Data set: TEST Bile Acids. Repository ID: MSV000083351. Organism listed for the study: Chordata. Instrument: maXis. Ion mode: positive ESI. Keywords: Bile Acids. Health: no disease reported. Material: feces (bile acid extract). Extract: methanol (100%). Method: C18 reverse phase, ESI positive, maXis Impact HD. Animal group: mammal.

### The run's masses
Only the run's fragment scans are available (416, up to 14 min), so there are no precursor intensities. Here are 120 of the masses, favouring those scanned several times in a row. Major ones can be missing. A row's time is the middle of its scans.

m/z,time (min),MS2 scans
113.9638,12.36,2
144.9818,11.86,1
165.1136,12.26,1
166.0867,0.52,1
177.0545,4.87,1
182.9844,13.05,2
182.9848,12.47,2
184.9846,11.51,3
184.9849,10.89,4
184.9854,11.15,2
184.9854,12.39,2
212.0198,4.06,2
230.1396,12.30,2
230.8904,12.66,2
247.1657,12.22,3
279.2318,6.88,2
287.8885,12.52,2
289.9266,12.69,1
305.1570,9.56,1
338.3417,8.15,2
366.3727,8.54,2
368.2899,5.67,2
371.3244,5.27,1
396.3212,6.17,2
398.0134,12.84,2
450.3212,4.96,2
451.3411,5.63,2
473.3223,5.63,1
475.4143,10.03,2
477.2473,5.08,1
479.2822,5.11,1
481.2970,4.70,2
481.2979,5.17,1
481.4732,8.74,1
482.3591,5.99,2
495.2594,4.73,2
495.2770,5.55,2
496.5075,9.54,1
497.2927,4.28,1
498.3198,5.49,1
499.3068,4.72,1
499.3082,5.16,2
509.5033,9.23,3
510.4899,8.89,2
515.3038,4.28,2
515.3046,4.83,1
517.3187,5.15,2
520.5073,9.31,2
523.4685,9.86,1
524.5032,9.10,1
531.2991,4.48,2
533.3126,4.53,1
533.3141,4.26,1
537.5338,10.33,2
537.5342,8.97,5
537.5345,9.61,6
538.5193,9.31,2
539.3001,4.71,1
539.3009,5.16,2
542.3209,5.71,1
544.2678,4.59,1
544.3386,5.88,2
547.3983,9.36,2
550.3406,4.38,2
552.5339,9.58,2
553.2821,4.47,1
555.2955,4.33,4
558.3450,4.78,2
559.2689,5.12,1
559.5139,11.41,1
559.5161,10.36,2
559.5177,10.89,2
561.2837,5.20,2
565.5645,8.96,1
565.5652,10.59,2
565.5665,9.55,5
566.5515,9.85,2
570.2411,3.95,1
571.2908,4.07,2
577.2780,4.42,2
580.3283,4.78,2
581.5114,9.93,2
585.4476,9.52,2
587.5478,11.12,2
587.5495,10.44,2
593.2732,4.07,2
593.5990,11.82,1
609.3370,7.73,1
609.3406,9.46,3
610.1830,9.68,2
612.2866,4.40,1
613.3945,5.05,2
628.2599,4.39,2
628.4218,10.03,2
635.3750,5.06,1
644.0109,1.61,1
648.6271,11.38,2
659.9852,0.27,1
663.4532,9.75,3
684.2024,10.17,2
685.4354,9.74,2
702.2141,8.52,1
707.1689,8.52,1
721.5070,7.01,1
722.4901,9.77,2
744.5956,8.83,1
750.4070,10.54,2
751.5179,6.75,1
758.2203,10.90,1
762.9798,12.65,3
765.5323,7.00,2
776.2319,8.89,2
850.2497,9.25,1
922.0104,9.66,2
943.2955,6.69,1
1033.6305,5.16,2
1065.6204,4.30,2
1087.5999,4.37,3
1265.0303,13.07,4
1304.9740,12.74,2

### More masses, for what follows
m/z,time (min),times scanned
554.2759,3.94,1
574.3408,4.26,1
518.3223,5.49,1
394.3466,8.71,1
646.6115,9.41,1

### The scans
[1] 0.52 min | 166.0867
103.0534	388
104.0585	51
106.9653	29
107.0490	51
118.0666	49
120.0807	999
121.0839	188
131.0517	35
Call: C9H11NO2, seen as [M+H]+; assigned to Phenylalanine, NC(Cc1ccccc1)C(=O)O. Estimated probability 0.93. Likely class: Carboxylic acids and derivatives.
Annotated peaks:
  103.0534 C8H7+
  107.0490 C7H7O+
  120.0807 C8H10N+ phenylalanine immonium
Structure candidates for C9H11NO2 [M+H]+, most likely first:
  Phenylalanine, NC(Cc1ccccc1)C(=O)O, p=93%
  not listed, p=7%

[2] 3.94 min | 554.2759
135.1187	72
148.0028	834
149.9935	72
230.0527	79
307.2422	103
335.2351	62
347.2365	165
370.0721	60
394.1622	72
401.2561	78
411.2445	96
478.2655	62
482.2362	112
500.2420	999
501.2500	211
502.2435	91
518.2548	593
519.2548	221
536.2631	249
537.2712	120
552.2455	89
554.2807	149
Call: Tentatively CC(CC(O)C(=O)NCCS(=O)(=O)O)C1CCC2C3C(O)CC4CC(O)CCC4(C)C3CC(O)C12C or a related isomer (C26H45NO8S, [M+Na]+). Estimated probability 0.50.
Annotated peaks:
  502.2435 C22H41NNaO8S+
  536.2631 C26H43NNaO7S+
  537.2712 C26H44NNaO7S+•
  554.2807 precursor
Structure candidates for C26H45NO8S [M+Na]+, most likely first:
  CC(CC(O)C(=O)NCCS(=O)(=O)O)C1CCC2C3C(O)CC4CC(O)CCC4(C)C3CC(O)C12C, p=39%
  CC(CC(O)C(=O)NCCS(=O)(=O)O)C1CC(O)C2C3C(O)CC4CC(O)CCC4(C)C3CCC12C, p=5%
  not listed, p=56%

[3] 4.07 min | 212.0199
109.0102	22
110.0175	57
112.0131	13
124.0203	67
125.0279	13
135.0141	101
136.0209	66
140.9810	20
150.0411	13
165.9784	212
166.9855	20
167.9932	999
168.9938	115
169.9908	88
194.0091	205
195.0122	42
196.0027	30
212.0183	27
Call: [M+H]+ of C9H9NOS2, probably 2-(1,3-benzothiazol-2-ylsulfanyl)ethanol, OCCSc1nc2ccccc2s1. Estimated probability 0.73.
Annotated peaks:
  135.0141 C7H5NS+•
  136.0209 C7H6NS+
  165.9784 C7H4NS2+
  167.9932 C7H6NS2+
  194.0091 C9H8NS2+
  212.0183 precursor
Structure candidates for C9H9NOS2 [M+H]+, most likely first:
  2-(1,3-benzothiazol-2-ylsulfanyl)ethanol, OCCSc1nc2ccccc2s1, p=73%
  1-(1,3-benzothiazol-2-ylsulfanyl)ethanol, CC(O)Sc1nc2ccccc2s1, p=3%
  2-(2,1-benzothiazol-3-ylsulfanyl)ethanol, OCCSc1snc2ccccc12, p=3%
  not listed, p=21%

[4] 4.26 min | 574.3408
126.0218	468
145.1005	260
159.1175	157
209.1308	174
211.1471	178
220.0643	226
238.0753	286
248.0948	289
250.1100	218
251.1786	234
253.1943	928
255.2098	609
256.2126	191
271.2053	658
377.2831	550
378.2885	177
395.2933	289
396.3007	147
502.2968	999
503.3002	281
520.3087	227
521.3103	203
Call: Likely CC(CCC(O)C(C)C(=O)NCCS(=O)(=O)O)C1CCC2C3C(O)CC4CC(O)CCC4(C)C3CC(O)C12C or a close isomer (C29H51NO8S, [M+H]+). Estimated probability 0.87.
Annotated peaks:
  126.0218 C2H8NO3S+
  145.1005 C11H13+
  159.1175 C12H15+
  211.1471 C16H19+
  220.0643 C8H14NO4S+
  248.0948 C10H18NO4S+
  250.1100 C10H20NO4S+
  251.1786 C19H23+
  253.1943 C19H25+
  255.2098 C19H27+
  271.2053 C19H27O+
  377.2831 C27H37O+
  395.2933 C27H39O2+
  396.3007 C27H40O2+•
  502.2968 C29H44NO4S+
  520.3087 C29H46NO5S+

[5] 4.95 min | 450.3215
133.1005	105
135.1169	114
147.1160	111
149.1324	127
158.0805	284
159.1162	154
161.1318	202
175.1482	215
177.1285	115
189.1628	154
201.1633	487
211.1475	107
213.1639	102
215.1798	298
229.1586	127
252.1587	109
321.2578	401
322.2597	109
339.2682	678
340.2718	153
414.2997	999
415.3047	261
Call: [M+H]+ of C26H43NO5, probably Glycoursodeoxycholic acid, CC(CCC(=O)NCC(=O)O)C1CCC2C3C(O)CC4CC(O)CCC4(C)C3CCC12C. Estimated probability 0.84.
Annotated peaks:
  133.1005 C10H13+
  135.1169 C10H15+
  147.1160 C11H15+
  149.1324 C11H17+
  158.0805 C7H12NO3+
  159.1162 C12H15+
  161.1318 C12H17+
  175.1482 C13H19+
  189.1628 C14H21+
  201.1633 C15H21+
  211.1475 C16H19+
  213.1639 C16H21+
  215.1798 C16H23+
  229.1586 C16H21O+
  252.1587 C14H22NO3+
  321.2578 C24H33+
  339.2682 C24H35O+
  414.2997 C26H40NO3+
Structure candidates for C26H43NO5 [M+H]+, most likely first:
  Glycoursodeoxycholic acid, CC(CCC(=O)NCC(=O)O)C1CCC2C3C(O)CC4CC(O)CCC4(C)C3CCC12C, p=84%
  glycodeoxycholic acid, CC(CCC(=O)NCC(=O)O)C1CCC2C3CCC4CC(O)CCC4(C)C3CC(O)C12C, p=3%
  not listed, p=13%

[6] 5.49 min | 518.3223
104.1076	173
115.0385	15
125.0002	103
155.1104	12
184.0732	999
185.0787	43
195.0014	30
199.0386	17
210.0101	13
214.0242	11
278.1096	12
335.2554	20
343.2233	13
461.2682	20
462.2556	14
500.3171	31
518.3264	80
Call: [M+H]+ of LPC 18:3, C26H48NO7P (rule-based lipid annotation).
Annotated peaks:
  104.1076 C5H14NO+
  125.0002 C2H6O4P+
  184.0732 C5H15NO4P+
  518.3264 precursor

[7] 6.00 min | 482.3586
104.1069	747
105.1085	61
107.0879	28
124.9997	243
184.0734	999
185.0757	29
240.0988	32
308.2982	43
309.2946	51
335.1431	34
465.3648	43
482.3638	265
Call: Probably LPC O-16:0, C24H52NO6P, as [M+H]+. Estimated probability 0.88.
Annotated peaks:
  104.1069 C5H14NO+
  124.9997 C2H6O4P+
  184.0734 C5H15NO4P+
  482.3638 precursor

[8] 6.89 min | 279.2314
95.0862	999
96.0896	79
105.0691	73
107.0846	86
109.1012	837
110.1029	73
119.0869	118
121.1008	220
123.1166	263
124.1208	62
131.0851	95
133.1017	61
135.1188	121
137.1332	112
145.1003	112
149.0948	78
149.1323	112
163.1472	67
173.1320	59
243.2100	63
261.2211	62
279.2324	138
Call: A weak lead: FA 18:3, C18H30O2, [M+H]+. Estimated probability 0.53.
Annotated peaks:
  95.0862 C7H11+
  105.0691 C8H9+
  107.0846 C8H11+
  109.1012 C8H13+
  121.1008 C9H13+
  123.1166 C9H15+
  131.0851 C10H11+
  133.1017 C10H13+
  137.1332 C10H17+
  145.1003 C11H13+
  149.1323 C11H17+
  163.1472 C12H19+
  243.2100 C18H27+
  261.2211 C18H29O+
  279.2324 precursor

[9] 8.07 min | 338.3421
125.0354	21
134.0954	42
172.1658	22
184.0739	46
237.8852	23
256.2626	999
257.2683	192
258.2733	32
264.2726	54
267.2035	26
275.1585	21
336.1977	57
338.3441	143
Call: Tentatively N-cyclohexylhexadecanamide, CCCCCCCCCCCCCCCC(=O)NC1CCCCC1 or a related isomer (C22H43NO, [M+H]+). A better scan would help confirm this. Estimated probability 0.68.
Annotated peaks:
  256.2626 C16H34NO+
  338.3441 precursor

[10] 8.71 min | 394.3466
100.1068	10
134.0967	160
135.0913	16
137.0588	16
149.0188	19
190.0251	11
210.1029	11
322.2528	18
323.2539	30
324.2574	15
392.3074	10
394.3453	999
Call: [M+H]+ of C28H43N; best candidate, uncertain: DODPA, CC(C)(C)CC(C)(C)c1ccc(Nc2ccc(C(C)(C)CC(C)(C)C)cc2)cc1. Estimated probability 0.66. Likely class: Benzene and substituted derivatives. A better scan would help confirm this.
Annotated peaks:
  134.0967 C9H12N+
  322.2528 C23H32N+
  394.3453 precursor
Structure candidates for C28H43N [M+H]+, most likely first:
  DODPA, CC(C)(C)CC(C)(C)c1ccc(Nc2ccc(C(C)(C)CC(C)(C)C)cc2)cc1, p=66%
  CCCCCC(C)(C)c1ccc(Nc2ccc(C(C)(C)CCCCC)cc2)cc1, p=11%
  CCC(C)(C)C(C)(C)c1ccc(Nc2ccc(C(C)(C)C(C)(C)CC)cc2)cc1, p=4%
  not listed, p=19%

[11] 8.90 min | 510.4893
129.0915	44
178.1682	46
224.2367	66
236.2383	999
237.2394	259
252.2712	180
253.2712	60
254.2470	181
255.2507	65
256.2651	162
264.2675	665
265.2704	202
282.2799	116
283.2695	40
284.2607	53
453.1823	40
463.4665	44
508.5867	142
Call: Lipid: Cer 32:1;O2 (C32H63NO3, [M+H]+).
Annotated peaks:
  129.0915 C7H13O2+
  224.2367 C15H30N+
  254.2470 C16H32NO+
  264.2675 C18H34N+

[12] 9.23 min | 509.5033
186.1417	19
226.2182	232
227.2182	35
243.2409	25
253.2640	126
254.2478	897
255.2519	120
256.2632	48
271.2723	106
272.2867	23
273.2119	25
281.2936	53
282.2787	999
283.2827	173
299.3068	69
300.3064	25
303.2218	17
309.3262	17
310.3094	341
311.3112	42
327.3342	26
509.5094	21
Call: Tentatively N-[2-(tetradecanoylamino)ethyl]hexadecanamide, CCCCCCCCCCCCCCCC(=O)NCCNC(=O)CCCCCCCCCCCCC or a related isomer (C32H64N2O2, [M+H]+). Estimated probability 0.50. Likely class: Fatty Acyls.
Annotated peaks:
  253.2640 C16H33N2+
  254.2478 C16H32NO+
  256.2632 C16H34NO+
  282.2787 C18H36NO+
  310.3094 C20H40NO+
  509.5094 precursor

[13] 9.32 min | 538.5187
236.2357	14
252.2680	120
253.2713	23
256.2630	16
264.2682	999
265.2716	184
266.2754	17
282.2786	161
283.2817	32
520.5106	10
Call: The fragments point to ceramide: Cer 18:1;O2/16:0, C34H67NO3, [M+H]+. Double-bond positions are not determined.
Annotated peaks:
  252.2680 C17H34N+
  264.2682 C18H34N+
  282.2786 C18H36NO+

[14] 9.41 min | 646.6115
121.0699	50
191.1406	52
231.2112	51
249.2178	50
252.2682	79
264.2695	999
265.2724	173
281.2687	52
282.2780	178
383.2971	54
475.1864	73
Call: Lipid: Cer 18:1;O2/24:2 (C42H79NO3, [M+H]+).
Annotated peaks:
  231.2112 C17H27+
  252.2682 C17H34N+
  282.2780 C18H36NO+

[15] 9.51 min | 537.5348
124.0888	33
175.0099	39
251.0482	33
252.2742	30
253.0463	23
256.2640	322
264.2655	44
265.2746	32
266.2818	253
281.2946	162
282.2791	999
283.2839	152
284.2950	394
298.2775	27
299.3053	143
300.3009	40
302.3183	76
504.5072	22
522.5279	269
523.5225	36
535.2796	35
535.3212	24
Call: Ion C34H69N2O2+, likely [M+H]+ of C34H68N2O2; structure open. A better scan would help confirm this. Estimated probability 0.75.
Annotated peaks:
  256.2640 C16H34NO+
  281.2946 C18H37N2+
  282.2791 C18H36NO+
  284.2950 C18H38NO+
  299.3053 C18H39N2O+
Structure candidates for C34H68N2O2 [M+H]+, most likely first:
  N-[2-(hexadecanoylamino)ethyl]hexadecanamide, CCCCCCCCCCCCCCCC(=O)NCCNC(=O)CCCCCCCCCCCCCCC, p=36%
  not listed, p=64%

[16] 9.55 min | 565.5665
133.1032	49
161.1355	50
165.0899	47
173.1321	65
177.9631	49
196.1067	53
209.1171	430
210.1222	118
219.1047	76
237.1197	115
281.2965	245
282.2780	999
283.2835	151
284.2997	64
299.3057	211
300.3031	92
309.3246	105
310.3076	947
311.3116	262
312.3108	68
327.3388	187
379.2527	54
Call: Likely N-[2-(hexadecanoylamino)ethyl]octadecanamide, CCCCCCCCCCCCCCCCCC(=O)NCCNC(=O)CCCCCCCCCCCCCCC or a close isomer (C36H72N2O2, [M+H]+).

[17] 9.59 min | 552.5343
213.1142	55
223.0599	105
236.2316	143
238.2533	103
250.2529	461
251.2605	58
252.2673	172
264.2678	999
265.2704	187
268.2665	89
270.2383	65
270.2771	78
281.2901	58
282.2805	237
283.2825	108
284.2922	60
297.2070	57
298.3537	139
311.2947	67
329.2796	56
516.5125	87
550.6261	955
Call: ceramide; Cer 35:1;O2; C35H69NO3; [M+H]+.
Annotated peaks:
  238.2533 C16H32N+
  250.2529 C17H32N+
  252.2673 C17H34N+
  264.2678 C18H34N+
  311.2947 C20H39O2+
  516.5125 C35H66NO+

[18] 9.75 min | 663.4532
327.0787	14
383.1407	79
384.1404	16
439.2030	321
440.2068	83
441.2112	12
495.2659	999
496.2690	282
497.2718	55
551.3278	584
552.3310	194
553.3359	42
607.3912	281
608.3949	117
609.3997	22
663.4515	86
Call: C42H63O4P, seen as [M+H]+. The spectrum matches Tris(2,4-di-tert-butylphenyl)phosphate, CC(C)(C)c1ccc(OP(=O)(Oc2ccc(C(C)(C)C)cc2C(C)(C)C)Oc2ccc(C(C)(C)C)cc2C(C)(C)C)c(C(C)(C)C)c1 (MSI level 2). A positional isomer or stereoisomer could give the same spectrum.
Annotated peaks:
  327.0787 C18H16O4P+
  383.1407 C22H24O4P+
  439.2030 C26H32O4P+
  495.2659 C30H40O4P+
  551.3278 C34H48O4P+
  607.3912 C38H56O4P+
  663.4515 precursor

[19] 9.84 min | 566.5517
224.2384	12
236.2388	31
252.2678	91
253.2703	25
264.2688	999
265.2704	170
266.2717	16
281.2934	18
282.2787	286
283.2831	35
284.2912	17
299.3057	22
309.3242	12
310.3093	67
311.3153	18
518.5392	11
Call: Level 3: Cer 18:1;O2/18:0 | C36H71NO3 | [M+H]+. Double-bond positions are not determined.
Annotated peaks:
  252.2678 C17H34N+
  264.2688 C18H34N+
  282.2787 C18H36NO+
  310.3093 C20H40NO+

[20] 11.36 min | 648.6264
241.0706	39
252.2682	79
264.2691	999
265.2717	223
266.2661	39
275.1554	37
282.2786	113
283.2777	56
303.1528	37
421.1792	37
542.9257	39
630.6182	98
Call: Level 3: Cer 18:1;O2/24:1 | C42H81NO3 | [M+H]+. Double-bond positions are not determined.
Annotated peaks:
  252.2682 C17H34N+
  264.2691 C18H34N+
  282.2786 C18H36NO+
  630.6182 C42H80NO2+

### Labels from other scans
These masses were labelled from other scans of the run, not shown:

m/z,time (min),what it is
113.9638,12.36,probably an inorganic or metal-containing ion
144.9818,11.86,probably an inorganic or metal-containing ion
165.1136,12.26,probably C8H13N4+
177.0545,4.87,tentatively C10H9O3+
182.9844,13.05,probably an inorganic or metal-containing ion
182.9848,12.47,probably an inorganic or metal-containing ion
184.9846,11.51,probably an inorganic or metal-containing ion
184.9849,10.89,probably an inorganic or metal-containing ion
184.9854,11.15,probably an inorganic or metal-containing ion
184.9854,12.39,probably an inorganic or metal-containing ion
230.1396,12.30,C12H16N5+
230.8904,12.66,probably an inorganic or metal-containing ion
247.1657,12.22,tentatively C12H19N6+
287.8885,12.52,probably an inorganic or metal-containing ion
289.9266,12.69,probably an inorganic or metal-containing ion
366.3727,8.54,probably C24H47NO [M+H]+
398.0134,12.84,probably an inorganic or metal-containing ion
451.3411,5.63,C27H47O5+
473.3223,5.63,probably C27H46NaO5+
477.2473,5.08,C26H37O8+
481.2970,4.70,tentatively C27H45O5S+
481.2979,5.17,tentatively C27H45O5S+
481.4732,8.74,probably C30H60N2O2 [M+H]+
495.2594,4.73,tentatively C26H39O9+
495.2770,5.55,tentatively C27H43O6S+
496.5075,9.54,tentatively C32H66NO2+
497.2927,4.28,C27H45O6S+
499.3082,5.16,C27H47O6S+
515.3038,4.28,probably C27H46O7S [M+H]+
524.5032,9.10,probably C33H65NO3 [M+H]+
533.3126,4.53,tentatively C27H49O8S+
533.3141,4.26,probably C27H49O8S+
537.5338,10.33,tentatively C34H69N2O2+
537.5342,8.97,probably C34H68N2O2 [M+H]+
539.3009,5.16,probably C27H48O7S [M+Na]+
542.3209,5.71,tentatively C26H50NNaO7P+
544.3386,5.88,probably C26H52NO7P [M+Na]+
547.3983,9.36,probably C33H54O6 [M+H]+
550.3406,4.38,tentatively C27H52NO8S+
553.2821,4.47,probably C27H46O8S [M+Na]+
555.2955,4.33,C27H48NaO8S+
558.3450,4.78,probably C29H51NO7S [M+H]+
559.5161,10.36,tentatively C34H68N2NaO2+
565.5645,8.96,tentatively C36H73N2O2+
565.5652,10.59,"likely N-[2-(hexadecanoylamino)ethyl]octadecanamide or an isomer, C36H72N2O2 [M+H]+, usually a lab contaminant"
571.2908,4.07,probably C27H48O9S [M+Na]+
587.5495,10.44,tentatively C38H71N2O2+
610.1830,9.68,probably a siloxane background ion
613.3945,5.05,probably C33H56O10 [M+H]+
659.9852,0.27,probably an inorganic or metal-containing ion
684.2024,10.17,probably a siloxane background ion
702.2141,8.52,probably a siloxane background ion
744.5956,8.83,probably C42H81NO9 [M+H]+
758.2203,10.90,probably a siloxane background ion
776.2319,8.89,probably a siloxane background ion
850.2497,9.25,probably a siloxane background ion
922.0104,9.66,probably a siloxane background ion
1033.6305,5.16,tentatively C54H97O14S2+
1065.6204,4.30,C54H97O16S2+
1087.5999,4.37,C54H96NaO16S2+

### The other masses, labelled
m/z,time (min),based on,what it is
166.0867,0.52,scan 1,"Phenylalanine, C9H11NO2 [M+H]+"
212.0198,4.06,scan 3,"likely 2-(1,3-benzothiazol-2-ylsulfanyl)ethanol, C9H9NOS2 [M+H]+, usually a lab contaminant"
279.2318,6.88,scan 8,"tentatively FA 18:3, C18H30O2 [M+H]+"
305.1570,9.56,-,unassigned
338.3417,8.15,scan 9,"tentatively N-cyclohexylhexadecanamide or an isomer, C22H43NO [M+H]+, usually a lab contaminant"
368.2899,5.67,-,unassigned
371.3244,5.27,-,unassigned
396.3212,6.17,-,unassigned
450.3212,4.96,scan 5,"likely Glycoursodeoxycholic acid, C26H43NO5 [M+H]+"
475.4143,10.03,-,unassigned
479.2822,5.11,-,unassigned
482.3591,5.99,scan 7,"likely LPC O-16:0, C24H52NO6P [M+H]+"
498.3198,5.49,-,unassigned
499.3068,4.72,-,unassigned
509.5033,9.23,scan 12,"tentatively N-[2-(tetradecanoylamino)ethyl]hexadecanamide or an isomer, C32H64N2O2 [M+H]+, usually a lab contaminant"
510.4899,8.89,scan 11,"Cer 32:1;O2, C32H63NO3 [M+H]+"
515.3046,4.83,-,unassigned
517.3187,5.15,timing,probably [M+H]+ of the molecule that gives 539.3009 (C27H48O7S)
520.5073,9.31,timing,probably [M+H-H2O]+ of the molecule that gives 538.5193 (Cer 18:1;O2/16:0)
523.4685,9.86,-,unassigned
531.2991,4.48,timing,probably [M+H]+ of the molecule that gives 553.2821 (C27H46O8S)
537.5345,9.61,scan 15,probably C34H68N2O2 [M+H]+
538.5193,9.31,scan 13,"Cer 18:1;O2/16:0, C34H67NO3 [M+H]+"
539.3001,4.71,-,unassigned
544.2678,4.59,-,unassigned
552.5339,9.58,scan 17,"Cer 35:1;O2, C35H69NO3 [M+H]+"
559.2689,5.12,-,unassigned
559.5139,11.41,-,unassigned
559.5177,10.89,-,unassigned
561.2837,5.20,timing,probably [M+2Na-H]+ of the molecule that gives 539.3009 (C27H48O7S)
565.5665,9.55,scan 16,"likely N-[2-(hexadecanoylamino)ethyl]octadecanamide or an isomer, C36H72N2O2 [M+H]+, usually a lab contaminant"
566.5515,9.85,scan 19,"Cer 18:1;O2/18:0, C36H71NO3 [M+H]+"
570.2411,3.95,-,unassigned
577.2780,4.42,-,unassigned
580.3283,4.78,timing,probably [M+Na]+ of the molecule that gives 558.3450 (C29H51NO7S)
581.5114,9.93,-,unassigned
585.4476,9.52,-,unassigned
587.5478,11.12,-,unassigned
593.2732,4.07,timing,probably [M+2Na-H]+ of the molecule that gives 571.2908 (C27H48O9S)
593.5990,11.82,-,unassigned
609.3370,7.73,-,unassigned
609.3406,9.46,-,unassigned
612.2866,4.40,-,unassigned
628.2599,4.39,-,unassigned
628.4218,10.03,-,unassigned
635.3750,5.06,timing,probably [M+Na]+ of the molecule that gives 613.3945 (C33H56O10)
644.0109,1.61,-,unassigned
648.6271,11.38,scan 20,"Cer 18:1;O2/24:1, C42H81NO3 [M+H]+"
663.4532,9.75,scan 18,"putatively Tris(2,4-di-tert-butylphenyl)phosphate, C42H63O4P [M+H]+, usually a lab contaminant"
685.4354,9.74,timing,"probably [M+Na]+ of the molecule that gives 663.4532 (putatively Tris(2,4-di-tert-butylphenyl)phosphate), usually a lab contaminant"
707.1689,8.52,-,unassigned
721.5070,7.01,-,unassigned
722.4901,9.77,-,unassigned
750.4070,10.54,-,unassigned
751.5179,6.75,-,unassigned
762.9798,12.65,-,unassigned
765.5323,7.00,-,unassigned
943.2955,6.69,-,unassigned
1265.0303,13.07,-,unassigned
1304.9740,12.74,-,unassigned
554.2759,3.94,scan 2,"tentatively CC(CC(O)C(=O)NCCS(=O)(=O)O)C1CCC2C3C(O)CC4CC(O)CCC4(C)C3CC(O)C12C or an isomer, C26H45NO8S [M+Na]+"
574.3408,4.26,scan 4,"likely CC(CCC(O)C(C)C(=O)NCCS(=O)(=O)O)C1CCC2C3C(O)CC4CC(O)CCC4(C)C3CC(O)C12C or an isomer, C29H51NO8S [M+H]+"
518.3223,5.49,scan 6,"LPC 18:3, C26H48NO7P [M+H]+"
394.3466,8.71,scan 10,"tentatively DODPA, C28H43N [M+H]+, usually a lab contaminant"
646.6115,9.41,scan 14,"Cer 18:1;O2/24:2, C42H79NO3 [M+H]+"

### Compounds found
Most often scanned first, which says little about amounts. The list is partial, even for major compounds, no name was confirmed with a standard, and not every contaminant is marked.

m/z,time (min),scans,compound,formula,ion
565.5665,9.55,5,"likely N-[2-(hexadecanoylamino)ethyl]octadecanamide or an isomer, usually a lab contaminant",C36H72N2O2,[M+H]+
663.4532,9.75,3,"putatively Tris(2,4-di-tert-butylphenyl)phosphate, usually a lab contaminant",C42H63O4P,[M+H]+
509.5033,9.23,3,"tentatively N-[2-(tetradecanoylamino)ethyl]hexadecanamide or an isomer, usually a lab contaminant",C32H64N2O2,[M+H]+
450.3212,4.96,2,likely Glycoursodeoxycholic acid,C26H43NO5,[M+H]+
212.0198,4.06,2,"likely 2-(1,3-benzothiazol-2-ylsulfanyl)ethanol, usually a lab contaminant",C9H9NOS2,[M+H]+
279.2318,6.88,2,tentatively FA 18:3,C18H30O2,[M+H]+
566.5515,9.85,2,Cer 18:1;O2/18:0,C36H71NO3,[M+H]+
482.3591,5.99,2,likely LPC O-16:0,C24H52NO6P,[M+H]+
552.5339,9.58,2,Cer 35:1;O2,C35H69NO3,[M+H]+
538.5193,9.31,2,Cer 18:1;O2/16:0,C34H67NO3,[M+H]+
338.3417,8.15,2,"tentatively N-cyclohexylhexadecanamide or an isomer, usually a lab contaminant",C22H43NO,[M+H]+
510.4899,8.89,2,Cer 32:1;O2,C32H63NO3,[M+H]+
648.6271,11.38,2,Cer 18:1;O2/24:1,C42H81NO3,[M+H]+
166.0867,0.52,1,Phenylalanine,C9H11NO2,[M+H]+
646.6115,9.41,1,Cer 18:1;O2/24:2,C42H79NO3,[M+H]+
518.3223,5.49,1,LPC 18:3,C26H48NO7P,[M+H]+
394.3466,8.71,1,"tentatively DODPA, usually a lab contaminant",C28H43N,[M+H]+
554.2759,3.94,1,tentatively CC(CC(O)C(=O)NCCS(=O)(=O)O)C1CCC2C3C(O)CC4CC(O)CCC4(C)C3CC(O)C12C or an isomer,C26H45NO8S,[M+Na]+
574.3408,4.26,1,likely CC(CCC(O)C(C)C(=O)NCCS(=O)(=O)O)C1CCC2C3C(O)CC4CC(O)CCC4(C)C3CC(O)C12C or an isomer,C29H51NO8S,[M+H]+